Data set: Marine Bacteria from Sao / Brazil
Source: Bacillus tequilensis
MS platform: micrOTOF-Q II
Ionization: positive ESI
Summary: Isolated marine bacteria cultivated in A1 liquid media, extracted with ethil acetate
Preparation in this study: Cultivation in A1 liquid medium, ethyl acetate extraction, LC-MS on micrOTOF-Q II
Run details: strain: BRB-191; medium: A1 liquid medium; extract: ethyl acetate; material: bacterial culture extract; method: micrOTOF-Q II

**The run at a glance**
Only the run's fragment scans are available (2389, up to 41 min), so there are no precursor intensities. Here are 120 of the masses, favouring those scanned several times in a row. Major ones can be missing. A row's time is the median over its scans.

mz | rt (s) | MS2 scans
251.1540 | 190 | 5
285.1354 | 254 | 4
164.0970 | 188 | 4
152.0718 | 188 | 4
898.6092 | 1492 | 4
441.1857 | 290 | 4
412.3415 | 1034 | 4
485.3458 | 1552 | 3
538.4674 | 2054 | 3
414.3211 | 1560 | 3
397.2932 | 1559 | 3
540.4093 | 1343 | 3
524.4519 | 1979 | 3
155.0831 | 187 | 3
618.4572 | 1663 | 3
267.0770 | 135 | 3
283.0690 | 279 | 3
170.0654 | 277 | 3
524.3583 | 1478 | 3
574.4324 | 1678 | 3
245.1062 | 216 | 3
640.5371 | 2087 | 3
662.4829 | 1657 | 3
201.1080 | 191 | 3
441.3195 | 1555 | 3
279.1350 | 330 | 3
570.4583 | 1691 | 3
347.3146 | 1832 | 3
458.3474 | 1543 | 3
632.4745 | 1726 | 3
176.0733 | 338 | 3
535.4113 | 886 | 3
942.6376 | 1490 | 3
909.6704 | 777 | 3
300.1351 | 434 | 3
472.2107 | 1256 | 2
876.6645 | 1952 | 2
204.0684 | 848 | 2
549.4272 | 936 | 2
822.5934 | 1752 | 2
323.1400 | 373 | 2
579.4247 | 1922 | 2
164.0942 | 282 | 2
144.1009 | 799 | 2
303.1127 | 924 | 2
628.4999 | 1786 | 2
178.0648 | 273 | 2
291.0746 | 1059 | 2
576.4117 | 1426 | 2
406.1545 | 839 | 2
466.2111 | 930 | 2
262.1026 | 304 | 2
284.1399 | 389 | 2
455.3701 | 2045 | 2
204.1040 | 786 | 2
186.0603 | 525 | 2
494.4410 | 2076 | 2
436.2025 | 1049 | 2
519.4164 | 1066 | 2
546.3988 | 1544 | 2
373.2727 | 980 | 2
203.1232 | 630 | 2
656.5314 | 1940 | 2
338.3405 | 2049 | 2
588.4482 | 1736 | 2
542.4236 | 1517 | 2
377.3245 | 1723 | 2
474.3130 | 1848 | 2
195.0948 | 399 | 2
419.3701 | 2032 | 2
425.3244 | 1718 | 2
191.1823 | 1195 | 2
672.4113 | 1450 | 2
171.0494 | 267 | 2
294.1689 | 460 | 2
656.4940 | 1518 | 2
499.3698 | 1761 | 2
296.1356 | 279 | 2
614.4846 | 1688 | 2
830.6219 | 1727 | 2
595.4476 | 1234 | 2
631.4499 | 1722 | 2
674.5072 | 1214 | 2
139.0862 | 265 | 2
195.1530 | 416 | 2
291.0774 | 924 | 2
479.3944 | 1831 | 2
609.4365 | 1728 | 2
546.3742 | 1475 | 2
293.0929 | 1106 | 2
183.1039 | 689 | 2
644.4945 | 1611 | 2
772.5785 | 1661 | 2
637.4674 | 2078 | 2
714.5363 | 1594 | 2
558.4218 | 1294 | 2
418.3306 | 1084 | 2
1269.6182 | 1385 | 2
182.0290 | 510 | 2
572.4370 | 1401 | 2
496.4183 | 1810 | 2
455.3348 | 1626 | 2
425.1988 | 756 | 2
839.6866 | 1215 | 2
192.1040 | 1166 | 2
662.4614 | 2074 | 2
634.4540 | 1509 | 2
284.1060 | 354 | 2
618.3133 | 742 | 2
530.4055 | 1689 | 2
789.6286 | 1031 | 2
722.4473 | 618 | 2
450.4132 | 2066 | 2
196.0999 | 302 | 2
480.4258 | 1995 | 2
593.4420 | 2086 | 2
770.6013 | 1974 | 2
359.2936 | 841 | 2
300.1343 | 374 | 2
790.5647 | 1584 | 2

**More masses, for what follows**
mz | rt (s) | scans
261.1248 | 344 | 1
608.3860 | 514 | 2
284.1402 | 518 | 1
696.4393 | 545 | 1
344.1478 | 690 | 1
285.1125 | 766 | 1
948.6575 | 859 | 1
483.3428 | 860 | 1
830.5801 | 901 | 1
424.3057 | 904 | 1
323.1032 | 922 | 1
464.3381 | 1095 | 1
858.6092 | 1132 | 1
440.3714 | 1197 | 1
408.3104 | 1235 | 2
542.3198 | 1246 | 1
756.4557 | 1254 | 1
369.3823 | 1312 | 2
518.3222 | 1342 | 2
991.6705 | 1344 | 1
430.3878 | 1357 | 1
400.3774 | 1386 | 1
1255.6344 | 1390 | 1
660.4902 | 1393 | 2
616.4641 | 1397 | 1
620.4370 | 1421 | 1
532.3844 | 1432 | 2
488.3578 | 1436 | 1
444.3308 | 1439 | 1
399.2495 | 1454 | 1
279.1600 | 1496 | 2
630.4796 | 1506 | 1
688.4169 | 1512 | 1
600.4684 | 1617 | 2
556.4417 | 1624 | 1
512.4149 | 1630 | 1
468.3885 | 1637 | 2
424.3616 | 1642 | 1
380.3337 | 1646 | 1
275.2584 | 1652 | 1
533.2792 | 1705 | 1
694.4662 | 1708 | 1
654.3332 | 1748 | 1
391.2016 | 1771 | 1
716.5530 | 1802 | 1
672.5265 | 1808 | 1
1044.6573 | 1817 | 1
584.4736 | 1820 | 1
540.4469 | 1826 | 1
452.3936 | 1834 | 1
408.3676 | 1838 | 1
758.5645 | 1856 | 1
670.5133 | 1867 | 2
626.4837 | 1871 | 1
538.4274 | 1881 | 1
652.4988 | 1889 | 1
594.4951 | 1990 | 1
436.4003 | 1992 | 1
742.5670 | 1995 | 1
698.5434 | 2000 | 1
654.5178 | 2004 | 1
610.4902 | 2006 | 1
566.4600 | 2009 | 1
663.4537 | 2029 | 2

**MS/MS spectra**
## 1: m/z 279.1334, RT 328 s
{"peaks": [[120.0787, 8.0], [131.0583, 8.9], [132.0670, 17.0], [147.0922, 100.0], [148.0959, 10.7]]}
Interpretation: Likely alpha-ribazole, Cc1cc2ncn(C3OC(CO)C(O)C3O)c2cc1C (C14H18N2O4, [M+H]+). (p = 0.81).
Candidates for C14H18N2O4 [M+H]+, with the chance of each:
  alpha-ribazole, Cc1cc2ncn(C3OC(CO)C(O)C3O)c2cc1C, p=81%
  none of these, p=19%
Assigned peaks:
  120.0787 C8H10N+
  131.0583 C8H7N2+
  147.0922 C9H11N2+ from *n1cnc2cc(C)c(C)cc21

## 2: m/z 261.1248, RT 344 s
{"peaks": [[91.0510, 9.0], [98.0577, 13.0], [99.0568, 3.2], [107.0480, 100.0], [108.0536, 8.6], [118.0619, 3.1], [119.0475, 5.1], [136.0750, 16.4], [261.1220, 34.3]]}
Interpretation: Tentative: cyclo(tyrosyl-prolyl) (C14H16N2O3, [M+H]+), O=C1NC(Cc2ccc(O)cc2)C(=O)N2CCCC12, or a close isomer. Compound class: Organic acids and derivatives / Carboxylic acids and derivatives.
Assigned peaks:
  91.0510 C2H7N2O2+
  107.0480 C7H7O+
  119.0475 C8H7O+
  136.0750 C8H10NO+
  261.1220 C14H17N2O3+ (precursor)

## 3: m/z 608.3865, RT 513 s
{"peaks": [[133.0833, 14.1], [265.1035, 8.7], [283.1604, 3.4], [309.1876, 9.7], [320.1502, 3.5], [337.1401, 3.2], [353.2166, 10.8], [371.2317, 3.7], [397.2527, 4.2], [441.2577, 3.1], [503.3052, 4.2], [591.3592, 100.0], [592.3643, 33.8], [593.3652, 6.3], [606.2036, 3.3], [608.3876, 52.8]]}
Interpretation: Likely HO-PEG13-OH, OCCOCCOCCOCCOCCOCCOCCOCCOCCOCCOCCOCCOCCO (C26H54O14, [M+NH4]+). (p = 0.72).
Candidates for C26H54O14 [M+NH4]+, with the chance of each:
  HO-PEG13-OH, OCCOCCOCCOCCOCCOCCOCCOCCOCCOCCOCCOCCOCCO, p=72%
  none of these, p=28%
Assigned peaks:
  265.1035 C14H17O5+
  309.1876 C14H29O7+ from *CCOCCOCCOCCOCCOCCOCCO
  503.3052 C22H47O12+ from *OCCOCCOCCOCCOCCOCCOCCOCCOCCOCCOCCO
  591.3592 C26H55O14+
  608.3876 C26H58NO14+ (precursor)

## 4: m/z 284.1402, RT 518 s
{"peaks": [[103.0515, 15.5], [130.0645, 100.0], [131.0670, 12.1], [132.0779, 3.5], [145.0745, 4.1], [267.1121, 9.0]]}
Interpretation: Level 2: cyclo(L-Trp-L-Pro) | C16H17N3O2 | [M+H]+ | c1cccc2c(CC3NC(=O)C4CCCN4C3=O)c[nH]c12.
Assigned peaks:
  130.0645 C9H8N+ indolylmethyl (quinolinium)

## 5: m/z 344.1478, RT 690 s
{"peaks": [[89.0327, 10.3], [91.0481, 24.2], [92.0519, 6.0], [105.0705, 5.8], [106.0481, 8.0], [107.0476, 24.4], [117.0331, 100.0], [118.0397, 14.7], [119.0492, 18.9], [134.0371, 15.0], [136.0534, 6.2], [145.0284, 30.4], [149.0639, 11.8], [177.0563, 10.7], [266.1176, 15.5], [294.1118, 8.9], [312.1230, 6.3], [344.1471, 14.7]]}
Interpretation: [M+H]+ of C19H21NO5; best candidate, uncertain: n-feruloyl-3-methoxytyramine, COc1cc(C=CC(=O)NCCc2ccc(O)c(OC)c2)ccc1O. (p = 0.60). Likely class: Cinnamic acids and derivatives.
Candidates for C19H21NO5 [M+H]+, with the chance of each:
  n-feruloyl-3-methoxytyramine, COc1cc(C=CC(=O)NCCc2ccc(O)c(OC)c2)ccc1O, p=60%
  none of these, p=40%
Assigned peaks:
  105.0705 C8H9+
  106.0481 C3H8NO3+
  107.0476 C7H7O+
  117.0331 C8H5O+
  119.0492 C8H7O+
  145.0284 C9H5O2+
  266.1176 C17H16NO2+
  294.1118 C18H16NO3+
  312.1230 C18H18NO4+
  344.1471 C19H22NO5+ (precursor)

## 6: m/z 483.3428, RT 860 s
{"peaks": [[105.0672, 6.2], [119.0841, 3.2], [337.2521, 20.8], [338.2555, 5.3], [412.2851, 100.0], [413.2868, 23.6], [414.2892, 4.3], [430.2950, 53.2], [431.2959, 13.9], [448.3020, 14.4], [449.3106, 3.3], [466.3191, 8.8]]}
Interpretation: [M+NH4]+ of C26H43NO6: glycocholic acid, CC(CCC(=O)NCC(=O)O)C1CCC2C3C(O)CC4CC(O)CCC4(C)C3CC(O)C12C, or an isomer much like it. (p = 1.00).
Candidates for C26H43NO6 [M+NH4]+, with the chance of each:
  glycocholic acid, CC(CCC(=O)NCC(=O)O)C1CCC2C3C(O)CC4CC(O)CCC4(C)C3CC(O)C12C, p=36%
  CC(CCC(=O)NCC(=O)O)C1CCC2C3(O)CCC4CC(O)CCC4(C)C3CC(O)C12C, p=15%
  glycohyocholic acid, CC(CCC(=O)NCC(=O)O)C1CCC2C3C(O)C(O)C4CC(O)CCC4(C)C3CCC12C, p=13%
  CC(CCC(=O)NCC(=O)O)C1CCC2C3CC(O)C4CC(O)CCC4(C)C3CC(O)C12C, p=12%
  none of these, p=24%
Assigned peaks:
  337.2521 C24H33O+
  412.2851 C26H38NO3+
  430.2950 C26H40NO4+
  448.3020 C26H42NO5+

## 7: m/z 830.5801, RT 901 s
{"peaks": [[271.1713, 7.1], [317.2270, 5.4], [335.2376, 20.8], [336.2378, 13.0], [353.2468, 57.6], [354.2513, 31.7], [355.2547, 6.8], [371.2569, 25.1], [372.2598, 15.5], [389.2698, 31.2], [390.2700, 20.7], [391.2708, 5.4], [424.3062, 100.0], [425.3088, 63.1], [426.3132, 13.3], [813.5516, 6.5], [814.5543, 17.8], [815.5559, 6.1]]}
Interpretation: Tentatively 3-alpha-7-beta-12-keto, CC(CCC(=O)O)C1CCC2C3C(O)CC4CC(O)CCC4(C)C3CC(=O)C12C or a related isomer (C24H38O5, [2M+NH4]+). Another ion of the same compound would help confirm this. (p = 0.66).
Assigned peaks:
  317.2270 C24H29+
  336.2378 C16H34NO6+
  353.2468 C24H33O2+
  371.2569 C24H35O3+
  424.3062 C24H42NO5+
  425.3088 C21H45O8+
  813.5516 C48H77O10+

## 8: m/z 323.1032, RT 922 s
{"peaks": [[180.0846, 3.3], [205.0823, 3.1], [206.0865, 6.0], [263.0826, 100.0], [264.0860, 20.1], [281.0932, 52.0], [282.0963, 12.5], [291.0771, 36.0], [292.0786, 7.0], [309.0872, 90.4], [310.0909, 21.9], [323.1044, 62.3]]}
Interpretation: [M+H]+ of C18H14N2O4; best candidate, uncertain: COC(=O)c1cc2c([nH]c3ccccc32)c(-c2ccc(CO)o2)n1. (p = 0.60).
Candidates for C18H14N2O4 [M+H]+, with the chance of each:
  COC(=O)c1cc2c([nH]c3ccccc32)c(-c2ccc(CO)o2)n1, p=60%
  none of these, p=40%
Assigned peaks:
  263.0826 C16H11N2O2+
  281.0932 C16H13N2O3+
  291.0771 C17H11N2O3+
  309.0872 C17H13N2O4+
  323.1044 C18H15N2O4+ (precursor)

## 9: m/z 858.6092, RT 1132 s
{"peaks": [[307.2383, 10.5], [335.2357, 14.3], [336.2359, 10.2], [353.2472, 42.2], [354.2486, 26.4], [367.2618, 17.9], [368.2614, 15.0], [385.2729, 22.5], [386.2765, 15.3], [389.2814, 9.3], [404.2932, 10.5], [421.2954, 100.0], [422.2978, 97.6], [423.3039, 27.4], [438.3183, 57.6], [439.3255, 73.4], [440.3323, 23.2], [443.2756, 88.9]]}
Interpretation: Tentatively COC(=O)CCC(C)C1CCC2C3C(O)CC4CC(O)CCC4(C)C3CC(=O)C12C or a related isomer (C25H40O5, [2M+NH4]+). Another ion of the same compound would help confirm this. (p = 0.54).
Assigned peaks:
  307.2383 C23H31+
  335.2357 C24H31O+
  336.2359 C16H34NO6+
  353.2472 C24H33O2+
  354.2486 C16H36NO7+
  367.2618 C25H35O2+
  368.2614 C17H38NO7+
  385.2729 C25H37O3+
  389.2814 C28H37O+
  404.2932 C28H38NO+
  438.3183 C25H44NO5+
  439.3255 C22H47O8+

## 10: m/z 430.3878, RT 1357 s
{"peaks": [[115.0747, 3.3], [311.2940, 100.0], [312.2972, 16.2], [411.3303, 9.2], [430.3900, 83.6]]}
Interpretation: Tentatively bis(2-hydroxyethyl)-methyl-(2-octadecanoyloxyethyl)azanium, CCCCCCCCCCCCCCCCCC(=O)OCC[N+](C)(CCO)CCO or a related isomer (C25H52NO4, [M]+). (p = 0.61).
Assigned peaks:
  311.2940 C20H39O2+
  430.3900 C25H52NO4+ (precursor)

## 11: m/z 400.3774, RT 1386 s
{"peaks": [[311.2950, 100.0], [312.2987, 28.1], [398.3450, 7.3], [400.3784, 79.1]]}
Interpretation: Tentatively 2-hydroxyethyl-dimethyl-(2-octadecanoyloxyethyl)azanium, CCCCCCCCCCCCCCCCCC(=O)OCC[N+](C)(C)CCO or a related isomer (C24H50NO3, [M]+). (p = 0.58).
Assigned peaks:
  311.2950 C20H39O2+
  400.3784 C24H50NO3+ (precursor)

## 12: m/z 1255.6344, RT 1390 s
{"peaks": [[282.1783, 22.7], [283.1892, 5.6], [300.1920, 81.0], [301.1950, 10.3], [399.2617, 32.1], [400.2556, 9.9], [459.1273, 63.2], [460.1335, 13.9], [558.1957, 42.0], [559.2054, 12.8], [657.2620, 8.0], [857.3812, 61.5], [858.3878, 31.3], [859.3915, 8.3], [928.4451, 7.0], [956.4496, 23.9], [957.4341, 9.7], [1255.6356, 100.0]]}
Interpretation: Tentatively Actinomycin D, Cc1c2oc3c(C)ccc(C(=O)NC4C(=O)NC(C(C)C)C(=O)N5CCCC5C(=O)N(C)CC(=O)N(C)C(C(C)C)C(=O)OC4C)c3nc-2c(C(=O)NC2C(=O)NC(C(C)C)C(=O)N3CCCC3C(=O)N(C)CC(=O)N(C)C(C(C)C)C(=O)OC2C)c(N)c1=O or a related isomer (C62H86N12O16, [M+H]+). (p = 0.66) Likely class: Peptidomimetics.

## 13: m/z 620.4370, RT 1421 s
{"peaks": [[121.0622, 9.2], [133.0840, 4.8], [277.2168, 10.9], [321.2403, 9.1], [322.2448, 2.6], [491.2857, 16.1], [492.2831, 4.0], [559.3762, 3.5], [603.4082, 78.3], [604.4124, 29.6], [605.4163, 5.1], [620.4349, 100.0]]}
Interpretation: [M+NH4]+ of C32H58O10; best candidate, uncertain: Igepal CA, CC(C)(C)CC(C)(C)c1ccc(OCCOCCOCCOCCOCCOCCOCCOCCOCCO)cc1. (p = 0.52).
Candidates for C32H58O10 [M+NH4]+, with the chance of each:
  Igepal CA, CC(C)(C)CC(C)(C)c1ccc(OCCOCCOCCOCCOCCOCCOCCOCCOCCO)cc1, p=52%
  none of these, p=48%
Assigned peaks:
  133.0840 C6H13O3+
  277.2168 C18H29O2+
  321.2403 C20H33O3+
  491.2857 C24H43O10+
  492.2831 C23H42NO10+
  559.3762 C30H55O9+
  603.4082 C32H59O10+
  620.4349 C32H62NO10+ (precursor)

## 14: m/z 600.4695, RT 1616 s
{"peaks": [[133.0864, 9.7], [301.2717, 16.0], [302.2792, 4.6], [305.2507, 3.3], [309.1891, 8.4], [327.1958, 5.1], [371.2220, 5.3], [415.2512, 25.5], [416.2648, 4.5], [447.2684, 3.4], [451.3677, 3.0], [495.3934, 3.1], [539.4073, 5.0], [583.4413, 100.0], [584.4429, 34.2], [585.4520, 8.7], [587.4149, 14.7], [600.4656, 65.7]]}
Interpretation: Tentatively Polidocanol, CCCCCCCCCCCCOCCOCCOCCOCCOCCOCCOCCOCCOCCO or a related isomer (C30H62O10, [M+NH4]+). (p = 0.69). Likely class: Organooxygen compounds.
Assigned peaks:
  133.0864 C6H13O3+
  301.2717 C18H37O3+
  309.1891 C14H29O7+
  371.2220 C16H35O9+
  415.2512 C18H39O10+
  539.4073 C28H59O9+
  583.4413 C30H63O10+
  600.4656 C30H66NO10+ (precursor)

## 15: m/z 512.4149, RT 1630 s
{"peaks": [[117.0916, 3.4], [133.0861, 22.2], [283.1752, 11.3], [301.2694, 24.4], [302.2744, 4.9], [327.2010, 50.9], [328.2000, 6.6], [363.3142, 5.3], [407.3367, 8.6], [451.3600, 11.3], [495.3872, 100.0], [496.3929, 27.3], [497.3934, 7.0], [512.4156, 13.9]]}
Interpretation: Tentatively Dodecylheptaglycol, CCCCCCCCCCCCOCCOCCOCCOCCOCCOCCOCCO or a related isomer (C26H54O8, [M+NH4]+). (p = 0.60). Likely class: Organooxygen compounds.
Assigned peaks:
  133.0861 C6H13O3+
  283.1752 C12H27O7+
  327.2010 C14H31O8+
  407.3367 C22H47O6+
  451.3600 C24H51O7+
  495.3872 C26H55O8+
  512.4156 C26H58NO8+ (precursor)

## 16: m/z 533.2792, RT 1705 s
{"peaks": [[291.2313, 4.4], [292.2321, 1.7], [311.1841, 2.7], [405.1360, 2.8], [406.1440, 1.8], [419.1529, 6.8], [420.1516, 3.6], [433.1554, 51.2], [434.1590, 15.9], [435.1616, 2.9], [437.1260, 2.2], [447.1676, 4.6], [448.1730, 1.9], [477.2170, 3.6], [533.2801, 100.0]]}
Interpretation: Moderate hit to 2-Anilino-3-methyl-6-(dibutylamino)fluoran, c1cccc(Nc2cc3c(cc2C)Oc2cc(N(CCCC)CCCC)ccc2C32OC(=O)c3ccccc32)c1; C35H36N2O3 as [M+H]+. The formula is firmer than the structure. (Organoheterocyclic compounds / Benzopyrans).
Assigned peaks:
  433.1554 C28H21N2O3+
  447.1676 C29H23N2O3+
  477.2170 C31H29N2O3+
  533.2801 C35H37N2O3+ (precursor)

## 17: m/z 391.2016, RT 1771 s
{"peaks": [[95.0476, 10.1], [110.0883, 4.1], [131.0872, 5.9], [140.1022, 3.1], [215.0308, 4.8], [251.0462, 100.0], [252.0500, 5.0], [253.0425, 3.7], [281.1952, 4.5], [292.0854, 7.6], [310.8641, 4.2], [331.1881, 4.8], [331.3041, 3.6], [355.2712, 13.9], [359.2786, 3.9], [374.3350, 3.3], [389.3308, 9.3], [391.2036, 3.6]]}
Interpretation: Likely Isodecyl diphenyl phosphate, CC(C)CCCCCCCOP(=O)(Oc1ccccc1)Oc1ccccc1 or a close isomer (C22H31O4P, [M+H]+). (p = 0.75).
Candidates for C22H31O4P [M+H]+, with the chance of each:
  Isodecyl diphenyl phosphate, CC(C)CCCCCCCOP(=O)(Oc1ccccc1)Oc1ccccc1, p=43%
  3,7-dimethyloctyl diphenyl phosphate, CC(C)CCCC(C)CCOP(=O)(Oc1ccccc1)Oc1ccccc1, p=9%
  decyl diphenyl phosphate, CCCCCCCCCCOP(=O)(Oc1ccccc1)Oc1ccccc1, p=5%
  none of these, p=43%
Assigned peaks:
  95.0476 C6H7O+
  251.0462 C12H12O4P+
  391.2036 C22H32O4P+ (precursor)

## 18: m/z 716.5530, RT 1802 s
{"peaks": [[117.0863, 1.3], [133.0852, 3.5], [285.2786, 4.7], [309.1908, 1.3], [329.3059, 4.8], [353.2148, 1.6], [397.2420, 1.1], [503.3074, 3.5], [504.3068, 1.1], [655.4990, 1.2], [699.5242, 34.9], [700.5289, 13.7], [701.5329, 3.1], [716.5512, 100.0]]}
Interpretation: Tentatively CCCCCCCCCCCCCCOCCOCCOCCOCCOCCOCCOCCOCCOCCOCCOCCO or a related isomer (C36H74O12, [M+NH4]+). (p = 0.51). Likely class: Organooxygen compounds.
Assigned peaks:
  133.0852 C6H13O3+
  285.2786 C18H37O2+
  353.2148 C16H33O8+
  503.3074 C22H47O12+
  699.5242 C36H75O12+
  716.5512 C36H78NO12+ (precursor)

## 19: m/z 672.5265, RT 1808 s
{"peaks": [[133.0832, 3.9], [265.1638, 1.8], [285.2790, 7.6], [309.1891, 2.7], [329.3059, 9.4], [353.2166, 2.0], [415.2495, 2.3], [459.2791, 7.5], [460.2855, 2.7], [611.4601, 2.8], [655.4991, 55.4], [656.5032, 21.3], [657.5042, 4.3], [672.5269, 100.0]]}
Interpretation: Tentatively CCCCCCCCCCCCCCOCCOCCOCCOCCOCCOCCOCCOCCOCCOCCO or a related isomer (C34H70O11, [M+NH4]+). (p = 0.54). Likely class: Organooxygen compounds.
Assigned peaks:
  285.2790 C18H37O2+
  309.1891 C14H29O7+
  415.2495 C18H39O10+
  459.2791 C20H43O11+
  655.4991 C34H71O11+
  672.5269 C34H74NO11+ (precursor)

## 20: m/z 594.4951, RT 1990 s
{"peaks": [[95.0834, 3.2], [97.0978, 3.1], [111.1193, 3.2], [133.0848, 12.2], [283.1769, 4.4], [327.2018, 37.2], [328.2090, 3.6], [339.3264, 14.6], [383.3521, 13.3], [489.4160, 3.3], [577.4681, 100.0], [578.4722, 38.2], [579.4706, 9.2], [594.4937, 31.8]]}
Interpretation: Tentatively CCCCCCCCC=CCCCCCCCCOCCOCCOCCOCCOCCOCCOCCO or a related isomer (C32H64O8, [M+NH4]+). (p = 0.55).
Assigned peaks:
  327.2018 C14H31O8+
  577.4681 C32H65O8+
  594.4937 C32H68NO8+ (precursor)

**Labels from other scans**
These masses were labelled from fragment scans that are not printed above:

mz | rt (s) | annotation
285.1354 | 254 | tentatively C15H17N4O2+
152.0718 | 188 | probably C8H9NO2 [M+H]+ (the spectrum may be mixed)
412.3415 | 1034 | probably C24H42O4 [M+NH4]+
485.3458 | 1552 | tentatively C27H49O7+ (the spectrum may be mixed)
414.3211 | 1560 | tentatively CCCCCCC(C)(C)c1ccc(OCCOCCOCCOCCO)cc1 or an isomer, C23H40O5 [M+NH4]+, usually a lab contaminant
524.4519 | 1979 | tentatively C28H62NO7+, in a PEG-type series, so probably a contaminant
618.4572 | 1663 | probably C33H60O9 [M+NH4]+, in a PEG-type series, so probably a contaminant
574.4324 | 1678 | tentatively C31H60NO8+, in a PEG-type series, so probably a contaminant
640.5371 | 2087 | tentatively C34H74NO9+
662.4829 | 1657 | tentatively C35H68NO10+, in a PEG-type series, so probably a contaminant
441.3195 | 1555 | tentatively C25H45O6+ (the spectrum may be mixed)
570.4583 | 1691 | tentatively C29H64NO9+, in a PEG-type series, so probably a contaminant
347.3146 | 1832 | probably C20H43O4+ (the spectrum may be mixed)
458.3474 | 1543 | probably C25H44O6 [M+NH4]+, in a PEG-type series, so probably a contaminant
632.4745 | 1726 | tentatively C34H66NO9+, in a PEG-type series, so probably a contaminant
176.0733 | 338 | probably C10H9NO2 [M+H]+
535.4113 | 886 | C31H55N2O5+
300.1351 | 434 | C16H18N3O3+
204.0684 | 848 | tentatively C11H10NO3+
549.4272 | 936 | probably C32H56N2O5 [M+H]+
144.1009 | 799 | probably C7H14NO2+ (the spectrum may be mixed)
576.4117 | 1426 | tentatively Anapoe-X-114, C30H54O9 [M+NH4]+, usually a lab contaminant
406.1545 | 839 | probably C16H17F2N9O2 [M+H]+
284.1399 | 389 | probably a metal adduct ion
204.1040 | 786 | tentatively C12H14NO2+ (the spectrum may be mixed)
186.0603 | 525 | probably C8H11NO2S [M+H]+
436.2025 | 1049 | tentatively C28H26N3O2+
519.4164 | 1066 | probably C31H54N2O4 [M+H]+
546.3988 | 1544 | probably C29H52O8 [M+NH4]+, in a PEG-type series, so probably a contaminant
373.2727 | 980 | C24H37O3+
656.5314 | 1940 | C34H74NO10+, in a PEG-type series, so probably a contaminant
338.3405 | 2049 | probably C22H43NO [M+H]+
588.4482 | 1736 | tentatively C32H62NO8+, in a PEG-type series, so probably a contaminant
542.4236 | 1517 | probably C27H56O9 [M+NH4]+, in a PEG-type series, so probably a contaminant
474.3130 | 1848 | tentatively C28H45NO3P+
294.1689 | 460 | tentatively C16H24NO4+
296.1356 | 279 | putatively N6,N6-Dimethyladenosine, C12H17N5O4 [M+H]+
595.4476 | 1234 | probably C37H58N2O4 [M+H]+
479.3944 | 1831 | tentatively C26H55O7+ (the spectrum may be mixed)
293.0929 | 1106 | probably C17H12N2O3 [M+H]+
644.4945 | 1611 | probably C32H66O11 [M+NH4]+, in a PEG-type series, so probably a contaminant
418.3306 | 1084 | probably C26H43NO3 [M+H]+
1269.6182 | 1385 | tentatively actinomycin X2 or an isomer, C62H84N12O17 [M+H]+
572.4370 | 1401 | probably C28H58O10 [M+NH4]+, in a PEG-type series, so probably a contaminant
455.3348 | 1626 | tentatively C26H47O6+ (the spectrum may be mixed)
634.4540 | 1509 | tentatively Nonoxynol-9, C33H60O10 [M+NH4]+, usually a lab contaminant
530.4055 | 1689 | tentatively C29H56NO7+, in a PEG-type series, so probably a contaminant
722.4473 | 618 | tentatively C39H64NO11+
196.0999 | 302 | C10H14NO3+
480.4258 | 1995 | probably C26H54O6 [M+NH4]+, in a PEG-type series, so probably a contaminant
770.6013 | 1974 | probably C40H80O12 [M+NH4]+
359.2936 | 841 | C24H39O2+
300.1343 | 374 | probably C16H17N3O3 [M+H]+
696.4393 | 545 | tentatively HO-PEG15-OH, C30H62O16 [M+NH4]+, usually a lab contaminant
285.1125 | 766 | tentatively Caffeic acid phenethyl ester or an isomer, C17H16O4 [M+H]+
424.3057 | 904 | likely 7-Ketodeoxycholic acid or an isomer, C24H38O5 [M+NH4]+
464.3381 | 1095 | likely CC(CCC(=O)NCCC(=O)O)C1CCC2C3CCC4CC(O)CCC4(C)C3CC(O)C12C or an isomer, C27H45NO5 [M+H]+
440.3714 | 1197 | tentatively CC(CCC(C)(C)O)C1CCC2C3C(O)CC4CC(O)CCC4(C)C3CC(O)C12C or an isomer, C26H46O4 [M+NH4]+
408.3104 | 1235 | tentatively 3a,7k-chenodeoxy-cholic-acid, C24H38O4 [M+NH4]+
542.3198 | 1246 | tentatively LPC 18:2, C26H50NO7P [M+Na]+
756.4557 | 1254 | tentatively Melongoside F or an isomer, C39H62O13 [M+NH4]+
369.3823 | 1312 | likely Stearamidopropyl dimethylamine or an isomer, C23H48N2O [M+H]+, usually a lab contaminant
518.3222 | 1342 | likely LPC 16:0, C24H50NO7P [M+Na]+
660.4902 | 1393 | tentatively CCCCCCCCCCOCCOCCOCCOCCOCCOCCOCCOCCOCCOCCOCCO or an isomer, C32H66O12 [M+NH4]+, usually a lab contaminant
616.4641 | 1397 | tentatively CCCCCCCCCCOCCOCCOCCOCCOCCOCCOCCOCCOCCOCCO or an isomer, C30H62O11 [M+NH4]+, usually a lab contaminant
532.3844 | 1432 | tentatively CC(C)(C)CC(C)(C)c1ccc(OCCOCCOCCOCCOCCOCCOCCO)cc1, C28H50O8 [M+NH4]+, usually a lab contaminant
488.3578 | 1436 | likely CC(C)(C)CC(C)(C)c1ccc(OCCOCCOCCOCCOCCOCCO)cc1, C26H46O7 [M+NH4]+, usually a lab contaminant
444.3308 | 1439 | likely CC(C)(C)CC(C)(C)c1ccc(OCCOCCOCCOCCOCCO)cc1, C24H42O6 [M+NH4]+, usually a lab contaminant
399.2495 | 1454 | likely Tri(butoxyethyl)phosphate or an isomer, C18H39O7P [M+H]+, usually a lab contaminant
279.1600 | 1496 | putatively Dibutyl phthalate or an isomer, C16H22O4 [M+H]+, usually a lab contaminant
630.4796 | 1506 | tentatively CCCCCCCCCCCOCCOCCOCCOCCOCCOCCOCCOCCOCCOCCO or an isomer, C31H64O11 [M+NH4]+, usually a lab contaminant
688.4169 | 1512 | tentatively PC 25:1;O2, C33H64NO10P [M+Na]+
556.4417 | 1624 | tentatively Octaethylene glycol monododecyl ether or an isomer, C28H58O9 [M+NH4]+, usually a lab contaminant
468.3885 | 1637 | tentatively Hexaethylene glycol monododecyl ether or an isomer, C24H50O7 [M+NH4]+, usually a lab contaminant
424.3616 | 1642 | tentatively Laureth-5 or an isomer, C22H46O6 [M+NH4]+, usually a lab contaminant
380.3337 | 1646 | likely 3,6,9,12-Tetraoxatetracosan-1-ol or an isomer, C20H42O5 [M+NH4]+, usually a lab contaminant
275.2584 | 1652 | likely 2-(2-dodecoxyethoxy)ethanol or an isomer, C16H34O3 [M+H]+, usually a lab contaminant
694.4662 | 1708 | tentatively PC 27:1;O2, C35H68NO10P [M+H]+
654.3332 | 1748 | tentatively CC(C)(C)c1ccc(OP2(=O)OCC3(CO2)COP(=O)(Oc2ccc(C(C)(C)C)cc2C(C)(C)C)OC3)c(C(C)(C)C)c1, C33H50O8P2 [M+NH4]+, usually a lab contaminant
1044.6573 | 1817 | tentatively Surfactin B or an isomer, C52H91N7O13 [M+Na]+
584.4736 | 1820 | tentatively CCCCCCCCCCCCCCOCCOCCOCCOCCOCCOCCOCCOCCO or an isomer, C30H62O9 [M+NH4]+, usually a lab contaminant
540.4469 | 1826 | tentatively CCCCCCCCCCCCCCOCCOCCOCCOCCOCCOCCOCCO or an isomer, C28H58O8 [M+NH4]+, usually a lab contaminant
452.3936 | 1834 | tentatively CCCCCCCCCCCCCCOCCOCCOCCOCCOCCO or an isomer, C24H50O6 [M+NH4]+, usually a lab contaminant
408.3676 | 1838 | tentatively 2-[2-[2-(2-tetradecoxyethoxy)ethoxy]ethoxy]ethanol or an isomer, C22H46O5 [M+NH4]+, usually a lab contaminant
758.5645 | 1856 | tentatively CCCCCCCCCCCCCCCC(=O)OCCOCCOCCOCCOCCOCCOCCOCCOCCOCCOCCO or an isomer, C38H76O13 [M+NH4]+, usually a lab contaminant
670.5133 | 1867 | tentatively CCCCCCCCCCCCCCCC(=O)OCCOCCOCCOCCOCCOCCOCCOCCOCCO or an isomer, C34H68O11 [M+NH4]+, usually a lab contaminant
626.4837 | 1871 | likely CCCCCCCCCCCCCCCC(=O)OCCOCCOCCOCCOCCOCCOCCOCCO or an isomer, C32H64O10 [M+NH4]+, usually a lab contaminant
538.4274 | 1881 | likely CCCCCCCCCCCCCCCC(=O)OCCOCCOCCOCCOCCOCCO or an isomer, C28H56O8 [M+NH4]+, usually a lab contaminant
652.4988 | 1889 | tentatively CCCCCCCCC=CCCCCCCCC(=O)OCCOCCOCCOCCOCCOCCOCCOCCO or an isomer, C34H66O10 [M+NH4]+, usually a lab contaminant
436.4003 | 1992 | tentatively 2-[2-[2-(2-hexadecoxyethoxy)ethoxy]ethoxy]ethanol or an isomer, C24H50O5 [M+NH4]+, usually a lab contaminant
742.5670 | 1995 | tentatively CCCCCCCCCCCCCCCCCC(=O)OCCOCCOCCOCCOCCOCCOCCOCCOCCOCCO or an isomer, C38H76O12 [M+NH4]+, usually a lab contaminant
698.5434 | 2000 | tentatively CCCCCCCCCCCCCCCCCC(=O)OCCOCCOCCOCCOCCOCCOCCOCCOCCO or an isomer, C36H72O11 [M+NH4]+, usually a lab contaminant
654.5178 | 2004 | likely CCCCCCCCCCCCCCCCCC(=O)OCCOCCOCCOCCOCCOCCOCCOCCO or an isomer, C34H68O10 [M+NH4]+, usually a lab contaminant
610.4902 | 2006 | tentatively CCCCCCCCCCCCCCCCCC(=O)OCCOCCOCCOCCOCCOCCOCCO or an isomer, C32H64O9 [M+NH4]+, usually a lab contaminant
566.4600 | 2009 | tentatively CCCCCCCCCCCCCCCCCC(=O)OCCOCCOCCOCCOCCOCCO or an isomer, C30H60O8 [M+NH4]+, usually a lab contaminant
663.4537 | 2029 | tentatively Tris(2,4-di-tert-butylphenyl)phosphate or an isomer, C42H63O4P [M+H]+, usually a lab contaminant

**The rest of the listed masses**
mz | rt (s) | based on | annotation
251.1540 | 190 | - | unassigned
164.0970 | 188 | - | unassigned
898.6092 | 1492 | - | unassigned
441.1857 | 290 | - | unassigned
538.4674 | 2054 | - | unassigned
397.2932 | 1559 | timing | probably [M+H]+ of the molecule that gives 414.3211 (tentatively CCCCCCC(C)(C)c1ccc(OCCOCCOCCOCCO)cc1 or an isomer), usually a lab contaminant
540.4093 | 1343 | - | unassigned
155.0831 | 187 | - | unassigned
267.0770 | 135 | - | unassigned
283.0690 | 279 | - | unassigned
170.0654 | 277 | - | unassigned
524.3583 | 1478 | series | probably a PEG-type polymer or detergent, in a series with steps of C2H4O
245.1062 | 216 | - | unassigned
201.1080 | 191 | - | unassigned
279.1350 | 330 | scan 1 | likely alpha-ribazole, C14H18N2O4 [M+H]+
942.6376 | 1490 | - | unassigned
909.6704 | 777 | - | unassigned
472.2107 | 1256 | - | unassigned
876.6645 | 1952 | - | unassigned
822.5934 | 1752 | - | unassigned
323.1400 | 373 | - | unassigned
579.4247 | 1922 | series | probably a PEG-type polymer or detergent, in a series with steps of C2H4O
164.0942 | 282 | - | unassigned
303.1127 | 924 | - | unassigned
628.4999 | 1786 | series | probably a PEG-type polymer or detergent, in a series with steps of C2H4O
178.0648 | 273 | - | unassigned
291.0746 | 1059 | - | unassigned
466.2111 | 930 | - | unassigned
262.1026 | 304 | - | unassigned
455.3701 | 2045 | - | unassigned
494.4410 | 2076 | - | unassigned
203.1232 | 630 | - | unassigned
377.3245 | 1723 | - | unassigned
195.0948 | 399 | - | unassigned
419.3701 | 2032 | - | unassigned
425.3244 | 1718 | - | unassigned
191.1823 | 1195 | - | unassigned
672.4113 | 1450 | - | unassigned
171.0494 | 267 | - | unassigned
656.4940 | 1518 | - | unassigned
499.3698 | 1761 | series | probably a PEG-type polymer or detergent, in a series with steps of C2H4O
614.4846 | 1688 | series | probably a PEG-type polymer or detergent, in a series with steps of C2H4O
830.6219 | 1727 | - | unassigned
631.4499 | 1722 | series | probably a PEG-type polymer or detergent, in a series with steps of C2H4O
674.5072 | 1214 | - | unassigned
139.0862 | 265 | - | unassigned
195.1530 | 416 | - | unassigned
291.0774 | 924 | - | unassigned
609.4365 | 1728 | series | probably a PEG-type polymer or detergent, in a series with steps of C2H4O
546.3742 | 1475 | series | probably a PEG-type polymer or detergent, in a series with steps of C2H4O
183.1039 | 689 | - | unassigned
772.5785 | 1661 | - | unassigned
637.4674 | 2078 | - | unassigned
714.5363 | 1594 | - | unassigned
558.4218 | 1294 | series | probably a PEG-type polymer or detergent, in a series with steps of C2H4O
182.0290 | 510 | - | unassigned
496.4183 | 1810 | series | probably a PEG-type polymer or detergent, in a series with steps of C2H4O
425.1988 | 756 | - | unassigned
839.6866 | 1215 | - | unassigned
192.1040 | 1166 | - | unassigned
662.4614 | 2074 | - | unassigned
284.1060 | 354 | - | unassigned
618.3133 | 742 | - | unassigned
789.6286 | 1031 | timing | probably [2M+H]+ of the molecule that gives 412.3415 (C24H42O4)
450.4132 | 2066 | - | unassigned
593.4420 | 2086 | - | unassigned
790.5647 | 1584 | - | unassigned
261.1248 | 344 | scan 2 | tentatively cyclo(tyrosyl-prolyl) or an isomer, C14H16N2O3 [M+H]+
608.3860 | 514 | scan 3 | likely HO-PEG13-OH, C26H54O14 [M+NH4]+, usually a lab contaminant
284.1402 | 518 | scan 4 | putatively cyclo(L-Trp-L-Pro), C16H17N3O2 [M+H]+
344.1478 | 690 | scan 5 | tentatively n-feruloyl-3-methoxytyramine, C19H21NO5 [M+H]+
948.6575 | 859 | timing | probably [2M+NH4]+ of the molecule that gives 483.3428 (glycocholic acid or an isomer)
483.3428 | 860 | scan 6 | glycocholic acid or an isomer, C26H43NO6 [M+NH4]+
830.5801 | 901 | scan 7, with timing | tentatively 3-alpha-7-beta-12-keto or an isomer, C24H38O5 [2M+NH4]+, though it may just be [2M+NH4]+ of the molecule that gives 424.3057 (likely 7-Ketodeoxycholic acid or an isomer)
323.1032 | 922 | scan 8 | tentatively COC(=O)c1cc2c([nH]c3ccccc32)c(-c2ccc(CO)o2)n1, C18H14N2O4 [M+H]+
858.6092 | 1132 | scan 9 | tentatively COC(=O)CCC(C)C1CCC2C3C(O)CC4CC(O)CCC4(C)C3CC(=O)C12C or an isomer, C25H40O5 [2M+NH4]+
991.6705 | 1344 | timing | probably [2M+H]+ of the molecule that gives 518.3222 (likely LPC 16:0)
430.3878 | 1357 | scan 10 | tentatively bis(2-hydroxyethyl)-methyl-(2-octadecanoyloxyethyl)azanium or an isomer, C25H52NO4 [M]+, usually a lab contaminant
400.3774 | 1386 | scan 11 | tentatively 2-hydroxyethyl-dimethyl-(2-octadecanoyloxyethyl)azanium or an isomer, C24H50NO3 [M]+, usually a lab contaminant
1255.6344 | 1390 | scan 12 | tentatively Actinomycin D or an isomer, C62H86N12O16 [M+H]+
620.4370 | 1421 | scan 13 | tentatively Igepal CA, C32H58O10 [M+NH4]+, usually a lab contaminant
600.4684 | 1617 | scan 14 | tentatively Polidocanol or an isomer, C30H62O10 [M+NH4]+, usually a lab contaminant
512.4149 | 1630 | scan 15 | tentatively Dodecylheptaglycol or an isomer, C26H54O8 [M+NH4]+, usually a lab contaminant
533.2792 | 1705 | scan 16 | tentatively 2-Anilino-3-methyl-6-(dibutylamino)fluoran or an isomer, C35H36N2O3 [M+H]+, usually a lab contaminant
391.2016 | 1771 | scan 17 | likely Isodecyl diphenyl phosphate or an isomer, C22H31O4P [M+H]+, usually a lab contaminant
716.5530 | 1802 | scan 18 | tentatively CCCCCCCCCCCCCCOCCOCCOCCOCCOCCOCCOCCOCCOCCOCCOCCO or an isomer, C36H74O12 [M+NH4]+, usually a lab contaminant
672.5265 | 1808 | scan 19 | tentatively CCCCCCCCCCCCCCOCCOCCOCCOCCOCCOCCOCCOCCOCCOCCO or an isomer, C34H70O11 [M+NH4]+, usually a lab contaminant
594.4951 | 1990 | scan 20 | tentatively CCCCCCCCC=CCCCCCCCCOCCOCCOCCOCCOCCOCCOCCO or an isomer, C32H64O8 [M+NH4]+, usually a lab contaminant

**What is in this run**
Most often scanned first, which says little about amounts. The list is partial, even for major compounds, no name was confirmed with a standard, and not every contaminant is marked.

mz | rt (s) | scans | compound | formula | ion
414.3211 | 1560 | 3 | tentatively CCCCCCC(C)(C)c1ccc(OCCOCCOCCOCCO)cc1 or an isomer, usually a lab contaminant | C23H40O5 | [M+NH4]+
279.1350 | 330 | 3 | likely alpha-ribazole | C14H18N2O4 | [M+H]+
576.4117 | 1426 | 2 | tentatively Anapoe-X-114, usually a lab contaminant | C30H54O9 | [M+NH4]+
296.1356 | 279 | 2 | putatively N6,N6-Dimethyladenosine | C12H17N5O4 | [M+H]+
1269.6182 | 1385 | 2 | tentatively actinomycin X2 or an isomer | C62H84N12O17 | [M+H]+
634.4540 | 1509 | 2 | tentatively Nonoxynol-9, usually a lab contaminant | C33H60O10 | [M+NH4]+
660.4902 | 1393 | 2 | tentatively CCCCCCCCCCOCCOCCOCCOCCOCCOCCOCCOCCOCCOCCOCCO or an isomer, usually a lab contaminant | C32H66O12 | [M+NH4]+
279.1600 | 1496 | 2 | putatively Dibutyl phthalate or an isomer, usually a lab contaminant | C16H22O4 | [M+H]+
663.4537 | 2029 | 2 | tentatively Tris(2,4-di-tert-butylphenyl)phosphate or an isomer, usually a lab contaminant | C42H63O4P | [M+H]+
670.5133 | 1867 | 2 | tentatively CCCCCCCCCCCCCCCC(=O)OCCOCCOCCOCCOCCOCCOCCOCCOCCO or an isomer, usually a lab contaminant | C34H68O11 | [M+NH4]+
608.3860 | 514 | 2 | likely HO-PEG13-OH, usually a lab contaminant | C26H54O14 | [M+NH4]+
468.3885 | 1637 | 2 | tentatively Hexaethylene glycol monododecyl ether or an isomer, usually a lab contaminant | C24H50O7 | [M+NH4]+
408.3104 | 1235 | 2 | tentatively 3a,7k-chenodeoxy-cholic-acid | C24H38O4 | [M+NH4]+
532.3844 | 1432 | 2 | tentatively CC(C)(C)CC(C)(C)c1ccc(OCCOCCOCCOCCOCCOCCOCCO)cc1, usually a lab contaminant | C28H50O8 | [M+NH4]+
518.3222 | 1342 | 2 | likely LPC 16:0 | C24H50NO7P | [M+Na]+
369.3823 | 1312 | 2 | likely Stearamidopropyl dimethylamine or an isomer, usually a lab contaminant | C23H48N2O | [M+H]+
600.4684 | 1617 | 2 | tentatively Polidocanol or an isomer, usually a lab contaminant | C30H62O10 | [M+NH4]+
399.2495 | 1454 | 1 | likely Tri(butoxyethyl)phosphate or an isomer, usually a lab contaminant | C18H39O7P | [M+H]+
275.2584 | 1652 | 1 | likely 2-(2-dodecoxyethoxy)ethanol or an isomer, usually a lab contaminant | C16H34O3 | [M+H]+
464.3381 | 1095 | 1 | likely CC(CCC(=O)NCCC(=O)O)C1CCC2C3CCC4CC(O)CCC4(C)C3CC(O)C12C or an isomer | C27H45NO5 | [M+H]+
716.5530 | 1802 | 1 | tentatively CCCCCCCCCCCCCCOCCOCCOCCOCCOCCOCCOCCOCCOCCOCCOCCO or an isomer, usually a lab contaminant | C36H74O12 | [M+NH4]+
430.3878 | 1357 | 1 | tentatively bis(2-hydroxyethyl)-methyl-(2-octadecanoyloxyethyl)azanium or an isomer, usually a lab contaminant | C25H52NO4 | [M]+
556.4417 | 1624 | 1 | tentatively Octaethylene glycol monododecyl ether or an isomer, usually a lab contaminant | C28H58O9 | [M+NH4]+
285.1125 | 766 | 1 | tentatively Caffeic acid phenethyl ester or an isomer | C17H16O4 | [M+H]+
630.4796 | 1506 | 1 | tentatively CCCCCCCCCCCOCCOCCOCCOCCOCCOCCOCCOCCOCCOCCO or an isomer, usually a lab contaminant | C31H64O11 | [M+NH4]+
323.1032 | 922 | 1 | tentatively COC(=O)c1cc2c([nH]c3ccccc32)c(-c2ccc(CO)o2)n1 | C18H14N2O4 | [M+H]+
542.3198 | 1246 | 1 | tentatively LPC 18:2 | C26H50NO7P | [M+Na]+
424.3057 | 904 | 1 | likely 7-Ketodeoxycholic acid or an isomer | C24H38O5 | [M+NH4]+
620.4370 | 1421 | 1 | tentatively Igepal CA, usually a lab contaminant | C32H58O10 | [M+NH4]+
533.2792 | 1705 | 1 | tentatively 2-Anilino-3-methyl-6-(dibutylamino)fluoran or an isomer, usually a lab contaminant | C35H36N2O3 | [M+H]+
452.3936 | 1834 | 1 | tentatively CCCCCCCCCCCCCCOCCOCCOCCOCCOCCO or an isomer, usually a lab contaminant | C24H50O6 | [M+NH4]+
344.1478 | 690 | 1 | tentatively n-feruloyl-3-methoxytyramine | C19H21NO5 | [M+H]+
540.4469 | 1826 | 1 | tentatively CCCCCCCCCCCCCCOCCOCCOCCOCCOCCOCCOCCO or an isomer, usually a lab contaminant | C28H58O8 | [M+NH4]+
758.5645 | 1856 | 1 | tentatively CCCCCCCCCCCCCCCC(=O)OCCOCCOCCOCCOCCOCCOCCOCCOCCOCCOCCO or an isomer, usually a lab contaminant | C38H76O13 | [M+NH4]+
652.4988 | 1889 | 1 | tentatively CCCCCCCCC=CCCCCCCCC(=O)OCCOCCOCCOCCOCCOCCOCCOCCO or an isomer, usually a lab contaminant | C34H66O10 | [M+NH4]+
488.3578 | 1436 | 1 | likely CC(C)(C)CC(C)(C)c1ccc(OCCOCCOCCOCCOCCOCCO)cc1, usually a lab contaminant | C26H46O7 | [M+NH4]+
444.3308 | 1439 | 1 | likely CC(C)(C)CC(C)(C)c1ccc(OCCOCCOCCOCCOCCO)cc1, usually a lab contaminant | C24H42O6 | [M+NH4]+
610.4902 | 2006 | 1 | tentatively CCCCCCCCCCCCCCCCCC(=O)OCCOCCOCCOCCOCCOCCOCCO or an isomer, usually a lab contaminant | C32H64O9 | [M+NH4]+
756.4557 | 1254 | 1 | tentatively Melongoside F or an isomer | C39H62O13 | [M+NH4]+
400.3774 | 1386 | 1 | tentatively 2-hydroxyethyl-dimethyl-(2-octadecanoyloxyethyl)azanium or an isomer, usually a lab contaminant | C24H50NO3 | [M]+
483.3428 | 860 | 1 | glycocholic acid or an isomer | C26H43NO6 | [M+NH4]+
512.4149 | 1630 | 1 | tentatively Dodecylheptaglycol or an isomer, usually a lab contaminant | C26H54O8 | [M+NH4]+
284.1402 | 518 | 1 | putatively cyclo(L-Trp-L-Pro) | C16H17N3O2 | [M+H]+
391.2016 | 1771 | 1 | likely Isodecyl diphenyl phosphate or an isomer, usually a lab contaminant | C22H31O4P | [M+H]+
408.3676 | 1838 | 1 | tentatively 2-[2-[2-(2-tetradecoxyethoxy)ethoxy]ethoxy]ethanol or an isomer, usually a lab contaminant | C22H46O5 | [M+NH4]+
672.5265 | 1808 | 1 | tentatively CCCCCCCCCCCCCCOCCOCCOCCOCCOCCOCCOCCOCCOCCOCCO or an isomer, usually a lab contaminant | C34H70O11 | [M+NH4]+
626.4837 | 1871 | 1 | likely CCCCCCCCCCCCCCCC(=O)OCCOCCOCCOCCOCCOCCOCCOCCO or an isomer, usually a lab contaminant | C32H64O10 | [M+NH4]+
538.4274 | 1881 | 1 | likely CCCCCCCCCCCCCCCC(=O)OCCOCCOCCOCCOCCOCCO or an isomer, usually a lab contaminant | C28H56O8 | [M+NH4]+
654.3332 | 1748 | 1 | tentatively CC(C)(C)c1ccc(OP2(=O)OCC3(CO2)COP(=O)(Oc2ccc(C(C)(C)C)cc2C(C)(C)C)OC3)c(C(C)(C)C)c1, usually a lab contaminant | C33H50O8P2 | [M+NH4]+
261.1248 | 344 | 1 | tentatively cyclo(tyrosyl-prolyl) or an isomer | C14H16N2O3 | [M+H]+
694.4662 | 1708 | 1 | tentatively PC 27:1;O2 | C35H68NO10P | [M+H]+
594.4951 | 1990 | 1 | tentatively CCCCCCCCC=CCCCCCCCCOCCOCCOCCOCCOCCOCCOCCO or an isomer, usually a lab contaminant | C32H64O8 | [M+NH4]+
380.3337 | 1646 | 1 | likely 3,6,9,12-Tetraoxatetracosan-1-ol or an isomer, usually a lab contaminant | C20H42O5 | [M+NH4]+
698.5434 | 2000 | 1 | tentatively CCCCCCCCCCCCCCCCCC(=O)OCCOCCOCCOCCOCCOCCOCCOCCOCCO or an isomer, usually a lab contaminant | C36H72O11 | [M+NH4]+
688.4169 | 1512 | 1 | tentatively PC 25:1;O2 | C33H64NO10P | [M+Na]+
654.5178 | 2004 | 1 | likely CCCCCCCCCCCCCCCCCC(=O)OCCOCCOCCOCCOCCOCCOCCOCCO or an isomer, usually a lab contaminant | C34H68O10 | [M+NH4]+
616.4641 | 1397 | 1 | tentatively CCCCCCCCCCOCCOCCOCCOCCOCCOCCOCCOCCOCCOCCO or an isomer, usually a lab contaminant | C30H62O11 | [M+NH4]+
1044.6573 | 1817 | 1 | tentatively Surfactin B or an isomer | C52H91N7O13 | [M+Na]+
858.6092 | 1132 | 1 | tentatively COC(=O)CCC(C)C1CCC2C3C(O)CC4CC(O)CCC4(C)C3CC(=O)C12C or an isomer | C25H40O5 | [2M+NH4]+
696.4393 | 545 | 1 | tentatively HO-PEG15-OH, usually a lab contaminant | C30H62O16 | [M+NH4]+
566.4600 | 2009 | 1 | tentatively CCCCCCCCCCCCCCCCCC(=O)OCCOCCOCCOCCOCCOCCO or an isomer, usually a lab contaminant | C30H60O8 | [M+NH4]+
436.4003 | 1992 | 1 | tentatively 2-[2-[2-(2-hexadecoxyethoxy)ethoxy]ethoxy]ethanol or an isomer, usually a lab contaminant | C24H50O5 | [M+NH4]+
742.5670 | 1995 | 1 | tentatively CCCCCCCCCCCCCCCCCC(=O)OCCOCCOCCOCCOCCOCCOCCOCCOCCOCCO or an isomer, usually a lab contaminant | C38H76O12 | [M+NH4]+
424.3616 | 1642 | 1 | tentatively Laureth-5 or an isomer, usually a lab contaminant | C22H46O6 | [M+NH4]+
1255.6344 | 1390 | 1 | tentatively Actinomycin D or an isomer | C62H86N12O16 | [M+H]+
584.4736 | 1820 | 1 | tentatively CCCCCCCCCCCCCCOCCOCCOCCOCCOCCOCCOCCOCCO or an isomer, usually a lab contaminant | C30H62O9 | [M+NH4]+
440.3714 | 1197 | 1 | tentatively CC(CCC(C)(C)O)C1CCC2C3C(O)CC4CC(O)CCC4(C)C3CC(O)C12C or an isomer | C26H46O4 | [M+NH4]+